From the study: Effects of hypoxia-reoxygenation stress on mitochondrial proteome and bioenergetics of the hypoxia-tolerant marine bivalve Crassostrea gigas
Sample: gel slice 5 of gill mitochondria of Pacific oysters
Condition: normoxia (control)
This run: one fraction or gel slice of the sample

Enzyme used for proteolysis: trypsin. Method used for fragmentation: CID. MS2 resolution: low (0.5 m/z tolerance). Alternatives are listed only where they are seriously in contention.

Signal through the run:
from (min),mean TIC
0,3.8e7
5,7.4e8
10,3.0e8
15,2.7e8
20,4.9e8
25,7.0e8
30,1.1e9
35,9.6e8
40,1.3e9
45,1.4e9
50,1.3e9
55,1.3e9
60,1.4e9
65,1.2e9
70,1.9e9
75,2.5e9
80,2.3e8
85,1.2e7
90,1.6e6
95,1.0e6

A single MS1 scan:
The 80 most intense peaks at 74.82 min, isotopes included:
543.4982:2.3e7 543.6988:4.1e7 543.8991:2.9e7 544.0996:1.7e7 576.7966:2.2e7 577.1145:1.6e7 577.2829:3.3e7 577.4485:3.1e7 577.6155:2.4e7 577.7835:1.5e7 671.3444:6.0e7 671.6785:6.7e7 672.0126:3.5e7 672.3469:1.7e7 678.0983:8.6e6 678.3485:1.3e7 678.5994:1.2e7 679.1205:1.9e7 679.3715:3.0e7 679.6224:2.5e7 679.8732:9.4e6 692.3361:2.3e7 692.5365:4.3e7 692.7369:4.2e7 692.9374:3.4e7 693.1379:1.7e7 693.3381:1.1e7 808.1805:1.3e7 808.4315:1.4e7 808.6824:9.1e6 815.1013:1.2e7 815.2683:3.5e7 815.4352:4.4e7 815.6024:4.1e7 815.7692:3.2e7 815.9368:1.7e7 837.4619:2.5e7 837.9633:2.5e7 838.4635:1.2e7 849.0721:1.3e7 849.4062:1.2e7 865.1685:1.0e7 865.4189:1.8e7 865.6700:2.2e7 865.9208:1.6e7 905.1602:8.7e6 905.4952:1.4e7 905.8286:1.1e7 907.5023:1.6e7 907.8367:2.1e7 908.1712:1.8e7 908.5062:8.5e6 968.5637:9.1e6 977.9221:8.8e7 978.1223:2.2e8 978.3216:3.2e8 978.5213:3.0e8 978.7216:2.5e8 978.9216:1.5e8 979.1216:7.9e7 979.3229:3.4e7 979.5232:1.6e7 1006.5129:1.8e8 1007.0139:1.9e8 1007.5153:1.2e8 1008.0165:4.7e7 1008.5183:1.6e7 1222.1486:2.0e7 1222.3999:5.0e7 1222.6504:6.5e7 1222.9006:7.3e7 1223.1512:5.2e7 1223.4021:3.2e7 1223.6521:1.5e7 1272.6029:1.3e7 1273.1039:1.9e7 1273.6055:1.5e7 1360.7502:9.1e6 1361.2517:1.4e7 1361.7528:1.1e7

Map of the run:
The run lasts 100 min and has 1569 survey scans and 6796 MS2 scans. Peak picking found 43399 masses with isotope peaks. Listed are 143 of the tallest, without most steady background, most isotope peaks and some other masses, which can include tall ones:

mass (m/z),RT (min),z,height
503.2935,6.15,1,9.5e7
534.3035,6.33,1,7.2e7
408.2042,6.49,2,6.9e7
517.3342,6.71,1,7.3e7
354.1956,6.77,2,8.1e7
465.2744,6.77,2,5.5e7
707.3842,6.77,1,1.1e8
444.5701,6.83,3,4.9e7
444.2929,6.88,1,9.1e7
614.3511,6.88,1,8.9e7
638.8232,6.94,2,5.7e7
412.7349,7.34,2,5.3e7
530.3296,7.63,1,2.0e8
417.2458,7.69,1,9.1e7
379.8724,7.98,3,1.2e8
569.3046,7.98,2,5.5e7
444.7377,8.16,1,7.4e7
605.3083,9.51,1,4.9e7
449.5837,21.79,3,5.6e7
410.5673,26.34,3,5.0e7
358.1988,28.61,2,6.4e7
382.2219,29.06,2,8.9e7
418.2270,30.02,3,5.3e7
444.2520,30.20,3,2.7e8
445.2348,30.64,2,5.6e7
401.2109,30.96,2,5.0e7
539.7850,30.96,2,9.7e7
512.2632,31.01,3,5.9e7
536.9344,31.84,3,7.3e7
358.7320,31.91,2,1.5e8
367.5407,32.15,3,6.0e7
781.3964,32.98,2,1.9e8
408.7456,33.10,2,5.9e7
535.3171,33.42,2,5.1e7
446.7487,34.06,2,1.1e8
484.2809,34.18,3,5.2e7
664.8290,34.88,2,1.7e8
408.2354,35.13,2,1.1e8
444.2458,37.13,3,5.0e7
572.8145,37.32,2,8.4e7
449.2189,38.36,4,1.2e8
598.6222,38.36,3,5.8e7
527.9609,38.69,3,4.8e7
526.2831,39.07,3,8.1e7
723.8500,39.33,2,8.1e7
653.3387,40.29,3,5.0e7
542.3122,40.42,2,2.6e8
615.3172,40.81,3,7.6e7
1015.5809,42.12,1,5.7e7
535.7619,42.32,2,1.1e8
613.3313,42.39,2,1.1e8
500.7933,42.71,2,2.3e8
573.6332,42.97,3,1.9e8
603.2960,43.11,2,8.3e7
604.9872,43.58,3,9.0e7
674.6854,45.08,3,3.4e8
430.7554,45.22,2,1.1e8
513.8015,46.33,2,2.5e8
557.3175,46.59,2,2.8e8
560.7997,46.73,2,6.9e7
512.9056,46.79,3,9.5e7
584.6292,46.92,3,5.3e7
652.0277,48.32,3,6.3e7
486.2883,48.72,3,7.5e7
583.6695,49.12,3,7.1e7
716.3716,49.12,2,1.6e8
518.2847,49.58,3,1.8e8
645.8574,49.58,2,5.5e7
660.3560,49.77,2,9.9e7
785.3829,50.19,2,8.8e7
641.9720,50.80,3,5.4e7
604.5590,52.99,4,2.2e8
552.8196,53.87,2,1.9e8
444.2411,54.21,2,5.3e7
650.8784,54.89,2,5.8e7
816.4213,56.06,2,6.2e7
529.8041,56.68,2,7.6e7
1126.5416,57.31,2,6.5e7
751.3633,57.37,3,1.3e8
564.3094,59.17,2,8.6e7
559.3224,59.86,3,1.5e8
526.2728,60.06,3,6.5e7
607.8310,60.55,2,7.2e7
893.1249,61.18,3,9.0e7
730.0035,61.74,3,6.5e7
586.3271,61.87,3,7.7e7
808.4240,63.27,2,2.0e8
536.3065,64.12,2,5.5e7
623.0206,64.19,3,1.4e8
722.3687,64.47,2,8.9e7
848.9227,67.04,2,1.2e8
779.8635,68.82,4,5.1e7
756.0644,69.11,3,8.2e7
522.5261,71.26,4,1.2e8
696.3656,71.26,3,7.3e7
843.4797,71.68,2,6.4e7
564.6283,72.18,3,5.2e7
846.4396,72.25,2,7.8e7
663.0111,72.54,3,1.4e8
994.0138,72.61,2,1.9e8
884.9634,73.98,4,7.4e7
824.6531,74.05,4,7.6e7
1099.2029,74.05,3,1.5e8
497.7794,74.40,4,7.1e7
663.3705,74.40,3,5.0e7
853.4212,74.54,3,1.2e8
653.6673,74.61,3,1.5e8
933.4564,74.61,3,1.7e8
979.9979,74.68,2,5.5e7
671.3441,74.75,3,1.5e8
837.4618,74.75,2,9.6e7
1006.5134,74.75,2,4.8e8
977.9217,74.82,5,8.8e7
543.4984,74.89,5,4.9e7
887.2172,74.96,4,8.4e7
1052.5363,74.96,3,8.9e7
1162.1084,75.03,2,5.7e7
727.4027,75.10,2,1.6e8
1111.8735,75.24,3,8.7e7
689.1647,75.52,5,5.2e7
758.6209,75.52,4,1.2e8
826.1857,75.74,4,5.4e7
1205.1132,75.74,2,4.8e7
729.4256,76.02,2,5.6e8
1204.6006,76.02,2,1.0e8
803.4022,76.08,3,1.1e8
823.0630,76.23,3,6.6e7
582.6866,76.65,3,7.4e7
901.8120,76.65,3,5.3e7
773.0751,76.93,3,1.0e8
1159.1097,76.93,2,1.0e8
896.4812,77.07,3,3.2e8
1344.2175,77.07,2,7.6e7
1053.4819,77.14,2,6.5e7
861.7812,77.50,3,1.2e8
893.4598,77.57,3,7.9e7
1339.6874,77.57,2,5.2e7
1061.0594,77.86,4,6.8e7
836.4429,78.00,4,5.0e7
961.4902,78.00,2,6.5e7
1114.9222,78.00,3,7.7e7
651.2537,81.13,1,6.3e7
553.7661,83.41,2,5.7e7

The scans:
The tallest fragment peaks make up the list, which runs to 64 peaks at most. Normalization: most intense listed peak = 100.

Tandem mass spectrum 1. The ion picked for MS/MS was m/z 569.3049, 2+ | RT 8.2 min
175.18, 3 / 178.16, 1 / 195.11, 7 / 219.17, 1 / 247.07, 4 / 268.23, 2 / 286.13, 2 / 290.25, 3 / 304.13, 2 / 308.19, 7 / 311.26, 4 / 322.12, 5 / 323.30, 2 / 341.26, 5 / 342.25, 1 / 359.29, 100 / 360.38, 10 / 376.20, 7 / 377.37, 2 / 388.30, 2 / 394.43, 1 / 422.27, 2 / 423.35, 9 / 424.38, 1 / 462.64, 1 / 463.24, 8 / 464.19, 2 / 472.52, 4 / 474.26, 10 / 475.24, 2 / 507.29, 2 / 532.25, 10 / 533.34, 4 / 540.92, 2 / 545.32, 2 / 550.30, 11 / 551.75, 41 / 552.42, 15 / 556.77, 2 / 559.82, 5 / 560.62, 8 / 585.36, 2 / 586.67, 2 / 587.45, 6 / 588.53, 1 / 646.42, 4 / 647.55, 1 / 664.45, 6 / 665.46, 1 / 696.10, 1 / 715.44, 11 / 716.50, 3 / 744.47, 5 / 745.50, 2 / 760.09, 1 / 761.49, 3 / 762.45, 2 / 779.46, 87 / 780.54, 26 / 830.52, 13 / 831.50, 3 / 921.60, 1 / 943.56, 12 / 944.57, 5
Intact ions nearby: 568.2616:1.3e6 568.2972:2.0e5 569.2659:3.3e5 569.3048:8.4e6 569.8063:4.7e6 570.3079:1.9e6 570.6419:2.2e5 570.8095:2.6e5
Identified fragments:
175.18: y1
195.11: b2
290.25: b3-H2O
308.19: b3
341.26: y3-H2O
359.29: y3
360.38: y3 isotope
423.35: b4
424.38: b4 isotope
463.24: y8-H2O^2
472.52: y8^2
474.26: y4
475.24: y4 isotope
560.62: parent-H2O^2
587.45: y5
588.53: y5 isotope
646.42: b6-H2O
647.55: b6-H2O isotope
664.45: b6
665.46: b6 isotope
715.44: y6
716.50: y6 isotope
761.49: b7-H2O
779.46: b7
780.54: b7 isotope
830.52: y7
831.50: y7 isotope
943.56: y8
944.57: y8 isotope
Peptide candidates:
1) GHLDKIDPSR	very strong
From: ATP synthase subunit alpha (CGI_10024501, K1R6Z7, Magallana gigas)

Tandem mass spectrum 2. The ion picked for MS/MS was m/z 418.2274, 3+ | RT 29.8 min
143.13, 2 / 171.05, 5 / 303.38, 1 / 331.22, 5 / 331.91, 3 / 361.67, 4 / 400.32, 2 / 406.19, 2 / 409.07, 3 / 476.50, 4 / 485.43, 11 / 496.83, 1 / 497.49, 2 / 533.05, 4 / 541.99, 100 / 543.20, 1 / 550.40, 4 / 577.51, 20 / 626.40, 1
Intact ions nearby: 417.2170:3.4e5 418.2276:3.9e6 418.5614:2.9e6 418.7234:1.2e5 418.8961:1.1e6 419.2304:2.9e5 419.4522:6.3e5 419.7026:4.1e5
Identified fragments:
171.05: b2
485.43: y8^2
533.05: y9-H2O^2
541.99: y9^2
577.51: y10^2
626.40: y5
Peptide candidates:
1) VALETLEGHQR	very strong
From: Band 7 domain-containing protein (A0A8W8L6N7, Magallana gigas)

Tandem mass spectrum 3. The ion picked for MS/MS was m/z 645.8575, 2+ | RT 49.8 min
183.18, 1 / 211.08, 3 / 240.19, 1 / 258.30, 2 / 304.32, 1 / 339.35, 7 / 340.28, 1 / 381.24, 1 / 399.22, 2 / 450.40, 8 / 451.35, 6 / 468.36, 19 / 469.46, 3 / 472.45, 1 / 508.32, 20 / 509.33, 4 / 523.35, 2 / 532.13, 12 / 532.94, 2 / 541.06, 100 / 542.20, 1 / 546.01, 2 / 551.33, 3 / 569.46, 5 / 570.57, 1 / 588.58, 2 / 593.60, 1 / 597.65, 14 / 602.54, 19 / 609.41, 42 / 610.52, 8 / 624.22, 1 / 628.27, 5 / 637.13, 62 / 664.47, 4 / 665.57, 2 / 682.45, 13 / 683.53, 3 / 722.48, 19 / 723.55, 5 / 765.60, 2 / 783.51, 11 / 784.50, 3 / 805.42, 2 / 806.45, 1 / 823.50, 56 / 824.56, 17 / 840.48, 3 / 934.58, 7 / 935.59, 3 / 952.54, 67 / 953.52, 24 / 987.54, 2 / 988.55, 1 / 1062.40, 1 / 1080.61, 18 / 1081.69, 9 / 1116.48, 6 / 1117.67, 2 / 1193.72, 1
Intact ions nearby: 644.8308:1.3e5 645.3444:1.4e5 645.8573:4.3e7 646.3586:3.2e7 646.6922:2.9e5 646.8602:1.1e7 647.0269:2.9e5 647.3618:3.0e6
Identified fragments:
211.08: b2
339.35: b3
450.40: b4-H2O
468.36: b4
469.46: b4 isotope
508.32: y4
509.33: y4 isotope
532.13: y9-H2O^2
541.06: y9^2
551.33: b5-H2O
569.46: b5
570.57: b5 isotope
597.65: y10^2
609.41: y5
610.52: y5 isotope
637.13: parent-H2O^2
664.47: b6-H2O
665.57: b6-H2O isotope
682.45: b6
683.53: b6 isotope
722.48: y6
723.55: y6 isotope
765.60: b7-H2O
783.51: b7
784.50: b7 isotope
823.50: y7
824.56: y7 isotope
840.48: b8
934.58: y8-H2O
952.54: y8
953.52: y8 isotope
987.54: b9
988.55: b9 isotope
1080.61: y9
1081.69: y9 isotope
Peptide candidates:
1) PLKETITGFER	very strong
From: ATP synthase subunit beta (A0A8W8M9U1, Magallana gigas)

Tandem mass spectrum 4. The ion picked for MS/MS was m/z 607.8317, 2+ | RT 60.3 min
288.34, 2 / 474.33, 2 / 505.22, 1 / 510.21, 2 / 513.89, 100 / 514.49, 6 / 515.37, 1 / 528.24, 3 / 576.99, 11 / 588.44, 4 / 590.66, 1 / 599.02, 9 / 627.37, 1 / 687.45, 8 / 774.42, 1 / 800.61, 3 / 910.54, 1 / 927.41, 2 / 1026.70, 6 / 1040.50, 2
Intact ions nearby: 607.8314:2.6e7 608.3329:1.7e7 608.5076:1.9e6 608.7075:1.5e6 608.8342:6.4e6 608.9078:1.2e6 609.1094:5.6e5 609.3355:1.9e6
Identified fragments:
288.34: y2
474.33: y3
513.89: y8^2
528.24: b5
588.44: y4
599.02: parent-H2O^2
627.37: b6
687.45: y5
800.61: y6
927.41: b8
1026.70: y8
1040.50: b9
Peptide candidates:
1) TSPEIVNWLR	very strong
From: Protein disulfide-isomerase (A0A8W8IB15, Magallana gigas)

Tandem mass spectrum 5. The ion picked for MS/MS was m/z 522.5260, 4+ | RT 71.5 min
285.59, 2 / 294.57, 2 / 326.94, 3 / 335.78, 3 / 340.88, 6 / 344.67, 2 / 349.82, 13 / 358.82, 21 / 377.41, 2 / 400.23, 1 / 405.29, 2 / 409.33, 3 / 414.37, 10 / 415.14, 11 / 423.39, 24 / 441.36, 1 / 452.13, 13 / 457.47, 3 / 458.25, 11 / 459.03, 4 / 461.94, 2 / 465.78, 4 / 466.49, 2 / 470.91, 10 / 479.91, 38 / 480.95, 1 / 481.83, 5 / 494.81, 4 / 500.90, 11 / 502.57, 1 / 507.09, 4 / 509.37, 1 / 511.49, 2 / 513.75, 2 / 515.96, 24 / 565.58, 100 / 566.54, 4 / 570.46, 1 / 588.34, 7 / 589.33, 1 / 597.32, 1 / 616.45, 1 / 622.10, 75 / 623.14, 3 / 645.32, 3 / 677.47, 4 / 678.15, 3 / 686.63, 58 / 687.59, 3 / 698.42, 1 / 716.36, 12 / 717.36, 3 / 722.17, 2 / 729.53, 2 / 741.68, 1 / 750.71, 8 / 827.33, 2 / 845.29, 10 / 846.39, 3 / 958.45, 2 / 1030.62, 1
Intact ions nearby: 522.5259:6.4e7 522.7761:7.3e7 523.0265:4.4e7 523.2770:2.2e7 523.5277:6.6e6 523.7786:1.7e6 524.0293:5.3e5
Identified fragments:
349.82: b7-H2O^2
358.82: b7^2
415.14: y11^3 or y7^2
423.39: b8^2
452.13: y12-H2O^3
458.25: y8^2 or y12^3
470.91: b9-H2O^2
479.91: b9^2
500.90: y14^3
515.96: y9^2
565.58: y10^2
588.34: b5
589.33: b5 isotope
622.10: y11^2
645.32: b6
686.63: y12^2
716.36: b7
717.36: b7 isotope
750.71: y14^2
845.29: b8
846.39: b8 isotope
958.45: b9
Peptide candidates:
1) GHYTEGAELVDSVLDVVRK	very strong
From: Tubulin beta chain (CGI_10012330, K1R7V7, Magallana gigas)

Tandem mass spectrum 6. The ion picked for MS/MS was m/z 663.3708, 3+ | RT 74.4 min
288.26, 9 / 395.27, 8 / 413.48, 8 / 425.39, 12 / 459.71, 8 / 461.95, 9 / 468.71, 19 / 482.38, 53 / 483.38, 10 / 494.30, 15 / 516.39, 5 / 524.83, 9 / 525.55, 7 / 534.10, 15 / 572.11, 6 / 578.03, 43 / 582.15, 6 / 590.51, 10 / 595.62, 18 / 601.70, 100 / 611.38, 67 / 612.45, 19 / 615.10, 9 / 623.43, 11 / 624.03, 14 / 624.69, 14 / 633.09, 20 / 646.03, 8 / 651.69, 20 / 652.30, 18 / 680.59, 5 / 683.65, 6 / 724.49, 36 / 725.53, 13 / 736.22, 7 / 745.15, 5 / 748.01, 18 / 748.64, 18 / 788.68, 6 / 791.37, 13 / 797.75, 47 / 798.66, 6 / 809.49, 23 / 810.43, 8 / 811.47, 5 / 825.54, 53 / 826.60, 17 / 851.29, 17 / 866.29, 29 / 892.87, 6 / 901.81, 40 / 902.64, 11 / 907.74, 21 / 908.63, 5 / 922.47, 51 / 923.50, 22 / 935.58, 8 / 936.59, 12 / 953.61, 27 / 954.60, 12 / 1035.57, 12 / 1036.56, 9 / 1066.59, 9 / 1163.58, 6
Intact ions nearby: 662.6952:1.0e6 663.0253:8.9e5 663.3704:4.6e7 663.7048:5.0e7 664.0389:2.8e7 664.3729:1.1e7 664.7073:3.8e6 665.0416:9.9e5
Identified fragments:
288.26: y2
395.27: b4
413.48: y7^2
425.39: y3
461.95: b9^2
482.38: y4
483.38: y4 isotope
494.30: b5
534.10: y9^2
578.03: y15^3
590.51: y10^2
601.70: y16^3
611.38: y5
612.45: y5 isotope
623.43: b6
624.03: b12-H2O^2
633.09: b12^2
680.59: b13-H2O^2
683.65: y12^2
724.49: y6
725.53: y6 isotope
745.15: b14-H2O^2
748.01: y13^2
788.68: y14-H2O^2
797.75: y14^2
809.49: b8
810.43: b8 isotope
825.54: y7
826.60: y7 isotope
851.29: b16^2
866.29: y15^2
901.81: y16^2
907.74: b17^2
922.47: b9
923.50: b9 isotope
935.58: y8-H2O
936.59: y8-NH3
953.61: y8
954.60: y8 isotope
1035.57: b10
1036.56: b10 isotope
1066.59: y9
1163.58: b11
Peptide candidates:
1) SVAHVESVILQTLEGHLR	very strong
From: Flotillin-2 (CGI_10024320, K1QGA2, Magallana gigas)

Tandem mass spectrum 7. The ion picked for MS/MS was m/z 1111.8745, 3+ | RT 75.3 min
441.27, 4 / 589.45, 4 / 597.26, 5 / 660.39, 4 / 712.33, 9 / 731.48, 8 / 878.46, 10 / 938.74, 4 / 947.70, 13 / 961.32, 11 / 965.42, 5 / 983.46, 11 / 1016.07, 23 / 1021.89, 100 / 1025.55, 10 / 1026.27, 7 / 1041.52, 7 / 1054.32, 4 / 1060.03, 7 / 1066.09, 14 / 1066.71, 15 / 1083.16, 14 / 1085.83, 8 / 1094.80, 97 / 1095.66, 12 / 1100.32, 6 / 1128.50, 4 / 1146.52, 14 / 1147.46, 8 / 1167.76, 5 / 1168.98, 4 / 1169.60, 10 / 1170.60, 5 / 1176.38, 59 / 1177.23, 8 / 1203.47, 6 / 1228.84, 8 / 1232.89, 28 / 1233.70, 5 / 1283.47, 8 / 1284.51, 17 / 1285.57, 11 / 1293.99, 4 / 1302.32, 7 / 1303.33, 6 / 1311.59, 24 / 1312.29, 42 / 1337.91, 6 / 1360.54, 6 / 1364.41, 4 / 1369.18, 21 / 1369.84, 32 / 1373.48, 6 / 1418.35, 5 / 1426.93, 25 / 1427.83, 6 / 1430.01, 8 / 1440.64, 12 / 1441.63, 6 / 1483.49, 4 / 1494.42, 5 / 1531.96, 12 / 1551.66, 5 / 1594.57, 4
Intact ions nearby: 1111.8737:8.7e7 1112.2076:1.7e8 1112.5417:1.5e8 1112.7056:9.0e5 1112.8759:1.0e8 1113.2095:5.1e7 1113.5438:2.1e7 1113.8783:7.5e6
Identified fragments:
589.45: y5
597.26: b6
660.39: y6
712.33: b7
731.48: y7
878.46: y8
947.70: b18^2
961.32: y17^2
965.42: b10-H2O
983.46: b10
1021.89: y28^3
1025.55: b20^2
1041.52: y9
1066.09: y19^2
1083.16: b21^2
1094.80: y20^2
1128.50: b11-H2O
1146.52: b11
1147.46: b11 isotope
1169.60: y10
1170.60: y10 isotope
1176.38: y21^2
1203.47: b12
1232.89: y22^2
1284.51: y11
1285.57: y11 isotope
1302.32: b24^2
1311.59: y24^2
1369.18: y25^2
1426.93: y26^2
1440.64: y13
1441.63: y13 isotope
1483.49: y27^2
1494.42: b28^2
1531.96: y28^2
1551.66: y14-NH3
Peptide candidates:
1) VGDPLDDGTLYGPLHSQQGVDQYFAALEEAK	very strong
From: aldehyde dehydrogenase (NAD(+)) (CGI_10015523, K1RNB6, Magallana gigas)

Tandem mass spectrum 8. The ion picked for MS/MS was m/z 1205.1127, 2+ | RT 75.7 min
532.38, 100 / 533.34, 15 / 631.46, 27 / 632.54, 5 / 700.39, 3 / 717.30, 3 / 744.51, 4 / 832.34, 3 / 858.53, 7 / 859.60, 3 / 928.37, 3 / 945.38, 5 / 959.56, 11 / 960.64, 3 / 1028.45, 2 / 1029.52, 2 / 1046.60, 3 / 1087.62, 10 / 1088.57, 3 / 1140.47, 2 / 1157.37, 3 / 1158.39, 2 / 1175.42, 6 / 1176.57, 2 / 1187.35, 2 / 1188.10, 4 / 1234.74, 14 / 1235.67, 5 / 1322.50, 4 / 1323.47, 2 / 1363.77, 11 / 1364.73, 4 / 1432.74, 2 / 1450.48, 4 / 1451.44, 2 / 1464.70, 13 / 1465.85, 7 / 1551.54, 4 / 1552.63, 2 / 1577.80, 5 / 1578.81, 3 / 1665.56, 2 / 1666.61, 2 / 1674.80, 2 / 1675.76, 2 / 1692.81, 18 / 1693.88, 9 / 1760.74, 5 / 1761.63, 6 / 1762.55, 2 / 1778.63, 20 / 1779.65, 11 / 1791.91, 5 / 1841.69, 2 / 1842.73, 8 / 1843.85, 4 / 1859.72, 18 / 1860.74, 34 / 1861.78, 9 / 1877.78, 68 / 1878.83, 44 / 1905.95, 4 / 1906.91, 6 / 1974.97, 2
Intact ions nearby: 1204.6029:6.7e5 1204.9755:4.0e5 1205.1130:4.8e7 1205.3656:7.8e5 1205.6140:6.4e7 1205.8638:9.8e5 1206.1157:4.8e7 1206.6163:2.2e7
Identified fragments:
532.38: y4
533.34: y4 isotope
631.46: y5
632.54: y5 isotope
700.39: b7-NH3
717.30: b7
744.51: y6
832.34: b8
858.53: y7
859.60: y7 isotope
928.37: b9-NH3
945.38: b9
959.56: y8
960.64: y8 isotope
1028.45: b10-H2O
1046.60: b10
1087.62: y9
1088.57: y9 isotope
1175.42: b11
1176.57: b11 isotope
1234.74: y10
1235.67: y10 isotope
1322.50: b12
1323.47: b12 isotope
1363.77: y11
1364.73: y11 isotope
1432.74: b13-H2O
1464.70: y12
1465.85: y12 isotope
1577.80: y13
1578.81: y13 isotope
1674.80: y14-H2O
1692.81: y14
1693.88: y14 isotope
1760.74: b16-H2O
1778.63: b16
1779.65: b16 isotope
1791.91: y15
1859.72: b17-H2O
1877.78: b17
1878.83: b17 isotope
1905.95: y16
1974.97: b18
Peptide candidates:
1) FDGALNVDLTEFQTNLVPYPR	very strong
From: Tubulin alpha chain (A0A8W8IMA0, Magallana gigas)

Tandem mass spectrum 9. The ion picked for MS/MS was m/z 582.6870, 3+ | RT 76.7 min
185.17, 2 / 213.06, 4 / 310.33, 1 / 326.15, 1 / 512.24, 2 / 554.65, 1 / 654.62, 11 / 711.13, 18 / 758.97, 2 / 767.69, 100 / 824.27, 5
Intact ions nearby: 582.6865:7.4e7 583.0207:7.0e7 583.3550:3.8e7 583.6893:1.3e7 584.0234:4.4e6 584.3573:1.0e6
Identified fragments:
185.17: a2
213.06: b2
326.15: b3
654.62: b12^2 or y11^2
711.13: y12^2
767.69: y13^2
824.27: y14^2
Peptide candidates:
1) VLLLEAVINTIKEYK	strong
From: (S)-3-amino-2-methylpropionate transaminase (CGI_10025808, K1QXS3, Magallana gigas)

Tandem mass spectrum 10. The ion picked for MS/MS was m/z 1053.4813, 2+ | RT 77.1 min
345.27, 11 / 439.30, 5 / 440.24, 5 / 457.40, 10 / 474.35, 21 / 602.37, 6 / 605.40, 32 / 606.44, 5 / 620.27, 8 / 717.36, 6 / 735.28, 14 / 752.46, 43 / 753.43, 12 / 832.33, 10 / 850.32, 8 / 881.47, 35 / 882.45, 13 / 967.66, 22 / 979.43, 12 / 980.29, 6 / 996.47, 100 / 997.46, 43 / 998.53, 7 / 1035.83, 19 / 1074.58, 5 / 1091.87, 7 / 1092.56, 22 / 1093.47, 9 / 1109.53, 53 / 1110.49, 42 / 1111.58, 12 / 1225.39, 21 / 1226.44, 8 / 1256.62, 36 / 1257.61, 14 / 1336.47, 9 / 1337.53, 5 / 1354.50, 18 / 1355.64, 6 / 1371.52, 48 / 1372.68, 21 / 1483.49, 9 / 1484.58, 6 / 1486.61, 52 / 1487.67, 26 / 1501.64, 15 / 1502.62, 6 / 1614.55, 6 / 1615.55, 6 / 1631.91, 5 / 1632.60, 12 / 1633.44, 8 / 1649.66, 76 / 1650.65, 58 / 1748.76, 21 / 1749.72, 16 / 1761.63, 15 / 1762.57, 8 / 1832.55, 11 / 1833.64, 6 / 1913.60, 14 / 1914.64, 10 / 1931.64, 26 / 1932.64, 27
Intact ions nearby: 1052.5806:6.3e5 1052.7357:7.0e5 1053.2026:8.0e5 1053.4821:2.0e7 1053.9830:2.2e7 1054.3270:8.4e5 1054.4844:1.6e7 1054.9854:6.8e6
Identified fragments:
345.27: y3
439.30: b5-H2O
440.24: b5-NH3
457.40: b5
474.35: y4
602.37: b6-H2O
605.40: y5
606.44: y5 isotope
620.27: b6
717.36: b7-H2O
735.28: b7
752.46: y6
753.43: y6 isotope
832.33: b8-H2O
850.32: b8
881.47: y7
882.45: y7 isotope
967.66: y16^2
979.43: b9-H2O or y8-NH3
996.47: y8
1092.56: b10-H2O or y9-NH3
1109.53: y9
1225.39: b11
1226.44: b11 isotope
1256.62: y10
1257.61: y10 isotope
1336.47: b12-H2O
1354.50: b12
1355.64: b12 isotope
1371.52: y11
1372.68: y11 isotope
1483.49: b13-H2O
1486.61: y12
1487.67: y12 isotope
1501.64: b13
1502.62: b13 isotope
1614.55: b14-H2O
1615.55: b14-NH3
1632.60: b14
1633.44: b14 isotope
1649.66: y13
1650.65: y13 isotope
1748.76: y14
1749.72: y14 isotope
1761.63: b15
1762.57: b15 isotope
1832.55: b16
1833.64: b16 isotope
1931.64: b17
1932.64: b17 isotope
Peptide candidates:
1) ATGQVYDDFIDEFMEAVR	very strong
From: Malic enzyme (A0A8W8JA78, Magallana gigas)

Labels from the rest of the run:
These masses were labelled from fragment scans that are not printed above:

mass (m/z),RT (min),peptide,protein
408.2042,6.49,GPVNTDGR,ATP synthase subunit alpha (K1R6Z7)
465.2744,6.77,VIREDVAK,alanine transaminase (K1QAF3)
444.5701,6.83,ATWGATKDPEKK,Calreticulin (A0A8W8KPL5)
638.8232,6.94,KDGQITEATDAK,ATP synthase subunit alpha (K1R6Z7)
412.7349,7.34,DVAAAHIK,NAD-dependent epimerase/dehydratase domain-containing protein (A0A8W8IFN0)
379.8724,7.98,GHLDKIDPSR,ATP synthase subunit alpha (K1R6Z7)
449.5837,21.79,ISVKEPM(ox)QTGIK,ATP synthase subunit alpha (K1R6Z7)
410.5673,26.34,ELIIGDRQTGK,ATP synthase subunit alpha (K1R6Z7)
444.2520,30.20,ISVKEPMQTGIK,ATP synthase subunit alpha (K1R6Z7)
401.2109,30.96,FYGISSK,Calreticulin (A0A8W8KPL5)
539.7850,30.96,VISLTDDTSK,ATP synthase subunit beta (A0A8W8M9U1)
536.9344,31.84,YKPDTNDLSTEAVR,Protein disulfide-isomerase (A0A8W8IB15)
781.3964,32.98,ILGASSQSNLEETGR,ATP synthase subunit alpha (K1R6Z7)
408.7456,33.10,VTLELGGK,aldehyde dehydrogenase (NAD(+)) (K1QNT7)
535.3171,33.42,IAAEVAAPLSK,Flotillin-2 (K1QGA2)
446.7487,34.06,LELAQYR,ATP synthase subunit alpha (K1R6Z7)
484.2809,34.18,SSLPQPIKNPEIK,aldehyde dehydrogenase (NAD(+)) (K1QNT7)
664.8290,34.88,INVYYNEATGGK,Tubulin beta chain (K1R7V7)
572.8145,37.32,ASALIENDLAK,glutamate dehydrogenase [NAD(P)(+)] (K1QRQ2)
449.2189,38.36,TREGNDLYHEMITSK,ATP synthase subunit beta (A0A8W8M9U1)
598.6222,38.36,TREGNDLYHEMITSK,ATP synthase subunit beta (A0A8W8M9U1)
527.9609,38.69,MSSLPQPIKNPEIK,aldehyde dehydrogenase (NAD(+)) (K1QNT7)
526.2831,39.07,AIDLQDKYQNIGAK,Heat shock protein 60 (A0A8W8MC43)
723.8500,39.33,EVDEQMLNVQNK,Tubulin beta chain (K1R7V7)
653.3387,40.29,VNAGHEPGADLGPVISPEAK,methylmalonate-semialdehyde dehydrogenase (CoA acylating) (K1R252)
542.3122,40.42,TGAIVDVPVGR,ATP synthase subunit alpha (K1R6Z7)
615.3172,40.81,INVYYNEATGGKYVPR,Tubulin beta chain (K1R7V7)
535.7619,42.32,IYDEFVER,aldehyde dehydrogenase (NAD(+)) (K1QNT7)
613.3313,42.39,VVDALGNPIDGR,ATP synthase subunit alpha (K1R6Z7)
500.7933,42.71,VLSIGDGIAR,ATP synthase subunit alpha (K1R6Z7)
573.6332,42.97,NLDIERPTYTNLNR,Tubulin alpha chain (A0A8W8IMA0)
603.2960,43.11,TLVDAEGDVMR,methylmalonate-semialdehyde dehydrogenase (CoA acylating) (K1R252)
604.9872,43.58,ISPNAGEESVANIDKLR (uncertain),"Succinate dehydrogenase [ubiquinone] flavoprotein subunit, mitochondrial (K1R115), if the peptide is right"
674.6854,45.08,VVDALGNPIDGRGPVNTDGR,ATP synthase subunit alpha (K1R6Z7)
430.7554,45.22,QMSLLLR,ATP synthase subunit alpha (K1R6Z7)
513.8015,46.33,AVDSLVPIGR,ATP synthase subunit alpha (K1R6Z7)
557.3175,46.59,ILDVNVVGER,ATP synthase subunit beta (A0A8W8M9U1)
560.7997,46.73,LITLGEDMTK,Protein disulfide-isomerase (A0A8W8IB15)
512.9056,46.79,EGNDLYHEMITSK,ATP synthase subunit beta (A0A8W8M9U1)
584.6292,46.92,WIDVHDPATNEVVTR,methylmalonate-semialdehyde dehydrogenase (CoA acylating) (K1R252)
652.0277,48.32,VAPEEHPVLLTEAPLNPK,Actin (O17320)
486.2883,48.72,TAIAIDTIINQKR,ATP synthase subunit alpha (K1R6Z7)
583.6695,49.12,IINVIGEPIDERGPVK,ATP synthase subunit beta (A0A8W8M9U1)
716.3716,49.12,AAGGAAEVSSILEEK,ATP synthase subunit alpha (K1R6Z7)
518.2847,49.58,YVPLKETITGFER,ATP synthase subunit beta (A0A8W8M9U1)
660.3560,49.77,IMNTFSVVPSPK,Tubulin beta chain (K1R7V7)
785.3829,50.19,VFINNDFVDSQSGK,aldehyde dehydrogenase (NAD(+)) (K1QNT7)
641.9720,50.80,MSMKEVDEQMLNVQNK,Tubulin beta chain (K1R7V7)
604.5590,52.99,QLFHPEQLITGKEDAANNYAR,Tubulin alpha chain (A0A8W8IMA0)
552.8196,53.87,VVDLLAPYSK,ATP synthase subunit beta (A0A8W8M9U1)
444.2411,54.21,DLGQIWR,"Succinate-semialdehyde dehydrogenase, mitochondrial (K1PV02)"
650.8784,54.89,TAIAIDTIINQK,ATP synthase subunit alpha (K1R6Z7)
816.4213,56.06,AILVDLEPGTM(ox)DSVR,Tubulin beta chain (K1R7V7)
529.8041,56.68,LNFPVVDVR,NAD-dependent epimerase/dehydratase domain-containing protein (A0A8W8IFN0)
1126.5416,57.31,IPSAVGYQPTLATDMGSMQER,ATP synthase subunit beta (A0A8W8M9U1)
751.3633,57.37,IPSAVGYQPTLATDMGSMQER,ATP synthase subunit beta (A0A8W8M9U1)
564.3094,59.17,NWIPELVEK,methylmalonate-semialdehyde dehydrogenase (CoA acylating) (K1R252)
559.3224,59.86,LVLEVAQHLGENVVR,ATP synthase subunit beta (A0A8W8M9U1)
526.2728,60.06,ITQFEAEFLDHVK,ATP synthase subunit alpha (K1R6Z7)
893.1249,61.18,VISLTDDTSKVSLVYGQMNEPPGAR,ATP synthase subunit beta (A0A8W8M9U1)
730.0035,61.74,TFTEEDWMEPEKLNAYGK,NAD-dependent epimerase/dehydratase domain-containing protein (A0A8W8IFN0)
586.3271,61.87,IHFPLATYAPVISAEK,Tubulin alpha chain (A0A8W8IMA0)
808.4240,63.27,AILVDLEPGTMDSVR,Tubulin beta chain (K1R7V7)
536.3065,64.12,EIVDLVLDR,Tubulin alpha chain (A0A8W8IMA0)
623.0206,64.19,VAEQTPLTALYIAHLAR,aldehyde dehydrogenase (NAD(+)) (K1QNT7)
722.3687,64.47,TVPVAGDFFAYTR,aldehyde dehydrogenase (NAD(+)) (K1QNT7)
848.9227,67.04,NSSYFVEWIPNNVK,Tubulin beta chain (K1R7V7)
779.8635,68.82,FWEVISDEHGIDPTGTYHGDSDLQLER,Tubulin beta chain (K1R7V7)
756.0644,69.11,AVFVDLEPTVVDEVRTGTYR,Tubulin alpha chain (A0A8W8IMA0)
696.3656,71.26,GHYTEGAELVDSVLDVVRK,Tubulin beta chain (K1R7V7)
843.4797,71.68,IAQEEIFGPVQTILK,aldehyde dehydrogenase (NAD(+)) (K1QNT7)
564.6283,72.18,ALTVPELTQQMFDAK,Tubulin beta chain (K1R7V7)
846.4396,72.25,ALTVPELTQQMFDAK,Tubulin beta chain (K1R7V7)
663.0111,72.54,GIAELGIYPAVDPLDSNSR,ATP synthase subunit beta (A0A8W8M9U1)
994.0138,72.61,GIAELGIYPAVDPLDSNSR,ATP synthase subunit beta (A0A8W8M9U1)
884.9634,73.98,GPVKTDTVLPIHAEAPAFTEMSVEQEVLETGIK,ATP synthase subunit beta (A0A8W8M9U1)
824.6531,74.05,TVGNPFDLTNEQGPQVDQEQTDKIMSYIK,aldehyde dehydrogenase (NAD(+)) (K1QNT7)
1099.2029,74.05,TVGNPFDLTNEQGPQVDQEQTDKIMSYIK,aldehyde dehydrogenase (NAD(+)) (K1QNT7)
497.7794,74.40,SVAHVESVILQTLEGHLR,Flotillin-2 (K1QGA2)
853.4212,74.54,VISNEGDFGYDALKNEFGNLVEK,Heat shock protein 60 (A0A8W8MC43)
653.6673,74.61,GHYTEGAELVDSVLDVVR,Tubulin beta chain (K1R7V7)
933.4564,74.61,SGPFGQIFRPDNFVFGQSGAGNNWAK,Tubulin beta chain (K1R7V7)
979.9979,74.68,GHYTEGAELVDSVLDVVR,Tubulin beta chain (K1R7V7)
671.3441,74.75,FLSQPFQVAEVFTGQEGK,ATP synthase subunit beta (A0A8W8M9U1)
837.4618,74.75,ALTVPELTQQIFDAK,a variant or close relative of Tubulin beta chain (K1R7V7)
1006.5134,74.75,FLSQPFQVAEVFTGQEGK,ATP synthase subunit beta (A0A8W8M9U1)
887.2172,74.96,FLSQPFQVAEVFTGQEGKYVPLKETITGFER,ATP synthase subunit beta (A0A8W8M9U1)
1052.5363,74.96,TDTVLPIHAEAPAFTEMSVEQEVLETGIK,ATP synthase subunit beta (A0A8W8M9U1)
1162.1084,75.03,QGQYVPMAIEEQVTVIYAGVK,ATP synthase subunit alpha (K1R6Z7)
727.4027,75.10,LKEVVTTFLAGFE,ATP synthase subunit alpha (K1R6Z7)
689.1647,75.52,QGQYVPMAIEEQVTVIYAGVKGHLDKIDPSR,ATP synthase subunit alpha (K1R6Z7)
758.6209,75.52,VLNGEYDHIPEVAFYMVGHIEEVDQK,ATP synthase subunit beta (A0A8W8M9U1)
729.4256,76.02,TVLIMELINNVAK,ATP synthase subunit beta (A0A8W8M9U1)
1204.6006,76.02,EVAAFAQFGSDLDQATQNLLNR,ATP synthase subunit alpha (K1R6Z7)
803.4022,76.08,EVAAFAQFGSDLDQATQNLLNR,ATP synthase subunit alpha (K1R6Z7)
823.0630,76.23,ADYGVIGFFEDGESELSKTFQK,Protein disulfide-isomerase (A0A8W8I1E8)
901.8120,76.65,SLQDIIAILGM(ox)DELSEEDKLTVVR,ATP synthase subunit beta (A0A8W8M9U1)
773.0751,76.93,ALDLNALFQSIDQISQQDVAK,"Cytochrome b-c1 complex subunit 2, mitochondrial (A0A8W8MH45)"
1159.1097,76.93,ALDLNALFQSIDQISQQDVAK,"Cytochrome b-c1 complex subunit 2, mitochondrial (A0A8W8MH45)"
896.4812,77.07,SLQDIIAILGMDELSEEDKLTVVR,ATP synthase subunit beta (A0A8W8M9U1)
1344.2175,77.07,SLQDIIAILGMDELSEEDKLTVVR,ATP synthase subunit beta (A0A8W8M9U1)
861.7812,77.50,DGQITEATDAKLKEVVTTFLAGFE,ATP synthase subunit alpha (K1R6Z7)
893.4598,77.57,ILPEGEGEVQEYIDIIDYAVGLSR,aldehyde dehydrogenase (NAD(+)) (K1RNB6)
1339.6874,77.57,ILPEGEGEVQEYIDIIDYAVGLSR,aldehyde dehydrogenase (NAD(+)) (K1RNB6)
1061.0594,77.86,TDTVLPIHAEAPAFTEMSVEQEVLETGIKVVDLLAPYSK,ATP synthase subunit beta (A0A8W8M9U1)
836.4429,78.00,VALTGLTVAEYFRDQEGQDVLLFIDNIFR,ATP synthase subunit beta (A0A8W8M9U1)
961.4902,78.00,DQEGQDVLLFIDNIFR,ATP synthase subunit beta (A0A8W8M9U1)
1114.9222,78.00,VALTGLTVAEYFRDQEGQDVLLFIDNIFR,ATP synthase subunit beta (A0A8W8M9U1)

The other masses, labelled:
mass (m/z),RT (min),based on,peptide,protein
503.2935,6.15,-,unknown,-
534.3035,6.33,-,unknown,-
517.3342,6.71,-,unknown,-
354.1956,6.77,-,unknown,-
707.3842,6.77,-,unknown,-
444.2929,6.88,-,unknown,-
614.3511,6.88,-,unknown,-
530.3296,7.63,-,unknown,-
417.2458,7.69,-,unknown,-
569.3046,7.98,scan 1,GHLDKIDPSR,ATP synthase subunit alpha (K1R6Z7)
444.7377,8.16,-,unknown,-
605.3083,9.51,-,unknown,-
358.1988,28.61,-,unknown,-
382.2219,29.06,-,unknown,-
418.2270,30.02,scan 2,VALETLEGHQR,Band 7 domain-containing protein (A0A8W8L6N7)
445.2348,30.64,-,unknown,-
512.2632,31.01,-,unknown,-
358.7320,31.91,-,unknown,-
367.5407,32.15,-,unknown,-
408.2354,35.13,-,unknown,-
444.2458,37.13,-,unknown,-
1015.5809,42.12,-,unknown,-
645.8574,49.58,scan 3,PLKETITGFER,ATP synthase subunit beta (A0A8W8M9U1)
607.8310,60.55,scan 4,TSPEIVNWLR,Protein disulfide-isomerase (A0A8W8IB15)
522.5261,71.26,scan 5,GHYTEGAELVDSVLDVVRK,Tubulin beta chain (K1R7V7)
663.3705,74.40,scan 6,SVAHVESVILQTLEGHLR,Flotillin-2 (K1QGA2)
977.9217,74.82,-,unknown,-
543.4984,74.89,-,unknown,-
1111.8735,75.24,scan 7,VGDPLDDGTLYGPLHSQQGVDQYFAALEEAK,aldehyde dehydrogenase (NAD(+)) (K1RNB6)
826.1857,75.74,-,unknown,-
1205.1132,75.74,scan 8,FDGALNVDLTEFQTNLVPYPR,Tubulin alpha chain (A0A8W8IMA0)
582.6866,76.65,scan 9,VLLLEAVINTIKEYK,(S)-3-amino-2-methylpropionate transaminase (K1QXS3)
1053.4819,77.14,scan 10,ATGQVYDDFIDEFMEAVR,Malic enzyme (A0A8W8JA78)
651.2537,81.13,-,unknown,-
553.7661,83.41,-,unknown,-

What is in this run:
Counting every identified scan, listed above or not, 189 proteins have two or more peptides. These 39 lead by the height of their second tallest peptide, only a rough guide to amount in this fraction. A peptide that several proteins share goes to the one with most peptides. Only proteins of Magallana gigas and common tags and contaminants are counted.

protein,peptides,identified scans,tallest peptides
"ATP synthase subunit beta (A0A8W8M9U1, Magallana gigas)",44,244,5.6e8 4.8e8 3.2e8
"ATP synthase subunit alpha (CGI_10024501, K1R6Z7, Magallana gigas)",66,255,3.4e8 2.7e8 2.6e8
"Tubulin alpha chain (A0A8W8IMA0, Magallana gigas)",36,119,2.2e8 2.1e8 1.9e8
"Tubulin beta chain (CGI_10012330, K1R7V7, Magallana gigas)",39,196,2.0e8 1.7e8 1.7e8
"aldehyde dehydrogenase (NAD(+)) (CGI_10012671, K1QNT7, Magallana gigas)",38,104,1.5e8 1.4e8 1.1e8
"methylmalonate-semialdehyde dehydrogenase (CoA acylating) (CGI_10016140, K1R252, Magallana gigas)",27,78,8.6e7 8.3e7 5.3e7
"Heat shock protein 60 (A0A8W8MC43, Magallana gigas)",42,84,1.2e8 8.1e7 7.2e7
"aldehyde dehydrogenase (NAD(+)) (CGI_10015523, K1RNB6, Magallana gigas)",36,68,8.7e7 7.9e7 4.7e7
"Protein disulfide-isomerase (A0A8W8IB15, Magallana gigas)",40,91,7.3e7 7.2e7 6.9e7
"NAD-dependent epimerase/dehydratase domain-containing protein (A0A8W8IFN0, Magallana gigas)",27,65,7.6e7 6.5e7 5.3e7
"Malic enzyme (A0A8W8JA78, Magallana gigas)",24,45,6.5e7 6.1e7 4.4e7
"glutamate dehydrogenase [NAD(P)(+)] (CGI_10017227, K1QRQ2, Magallana gigas)",35,84,8.4e7 5.9e7 4.5e7
"Succinate dehydrogenase [ubiquinone] flavoprotein subunit, mitochondrial (CGI_10022522, K1R115, Magallana gigas)",28,64,9.0e7 5.3e7 3.7e7
"Flotillin-2 (CGI_10024320, K1QGA2, Magallana gigas)",22,38,7.1e7 5.1e7 4.4e7
"Calreticulin (A0A8W8KPL5, Magallana gigas)",23,52,5.8e7 5.0e7 4.9e7
"Protein disulfide-isomerase (A0A8W8I1E8, Magallana gigas)",37,61,6.6e7 4.5e7 4.2e7
"(S)-3-amino-2-methylpropionate transaminase (CGI_10025808, K1QXS3, Magallana gigas)",24,48,7.4e7 4.5e7 2.8e7
"Cytochrome b-c1 complex subunit 2, mitochondrial (A0A8W8MH45, Magallana gigas)",33,73,1.0e8 3.9e7 3.9e7
"Band 7 domain-containing protein (A0A8W8L6N7, Magallana gigas)",27,49,5.3e7 3.9e7 3.4e7
"Propionyl-CoA carboxylase beta chain, mitochondrial (CGI_10018049, K1RNB5, Magallana gigas)",20,37,4.5e7 3.6e7 2.3e7
"Multifunctional fusion protein (CGI_10003285, K1RGD1, Magallana gigas)",32,54,3.9e7 3.3e7 2.5e7
"Alanine--glyoxylate aminotransferase 2, mitochondrial (A0A8W8K423, Magallana gigas)",16,25,4.5e7 3.2e7 2.1e7
"Acetyltransferase component of pyruvate dehydrogenase complex (A0A8W8MV80, Magallana gigas)",18,34,4.0e7 3.1e7 2.4e7
"Succinate-semialdehyde dehydrogenase, mitochondrial (CGI_10008392, K1PV02, Magallana gigas)",27,42,5.3e7 3.0e7 2.6e7
"Actin (O17320, Magallana gigas)",20,42,6.3e7 2.9e7 2.6e7
"Dihydrolipoyl dehydrogenase (A0A8W8LVQ0, Magallana gigas)",22,36,2.9e7 2.8e7 2.7e7
"Methanethiol oxidase (CGI_10018510, K1QI40, Magallana gigas)",17,34,3.5e7 2.8e7 1.6e7
"Mitochondrial-processing peptidase subunit beta (A0A8W8LKQ2, Magallana gigas)",23,32,2.8e7 2.7e7 1.4e7
"alanine transaminase (CGI_10016485, K1QAF3, Magallana gigas)",19,32,5.5e7 2.6e7 2.5e7
"Stress-70 protein, mitochondrial (CGI_10016162, K1P9D0, Magallana gigas)",25,48,3.0e7 2.5e7 2.1e7
"Ig-like domain-containing protein (A0A8W8MCK3, Magallana gigas)",12,14,4.1e7 2.5e7 1.8e7
"Serine hydroxymethyltransferase (CGI_10008707, K1QCY0, Magallana gigas)",18,28,3.3e7 2.3e7 1.5e7
"4-hydroxybutyrate coenzyme A transferase (CGI_10010890, K1QUX6, Magallana gigas)",9,12,3.0e7 2.2e7 1.3e7
"VWFA domain-containing protein (A0A8W8KFI3, Magallana gigas)",32,51,3.7e7 2.0e7 1.9e7
"beta-N-acetylhexosaminidase (A0A8W8HTQ4, Magallana gigas)",20,35,2.0e7 2.0e7 1.6e7
"Isocitrate dehydrogenase [NADP] (A0A8W8N8J8, Magallana gigas)",18,31,2.0e7 2.0e7 1.4e7
"fumarate hydratase (A0A8W8K252, Magallana gigas)",22,32,1.8e7 1.7e7 1.6e7
"Catalase (A0A8W8J4C2, Magallana gigas)",15,18,2.2e7 1.7e7 1.4e7
"Dolichyl-diphosphooligosaccharide--protein glycosyltransferase subunit 1 (A0A8W8LRU3, Magallana gigas)",25,37,1.8e7 1.6e7 1.1e7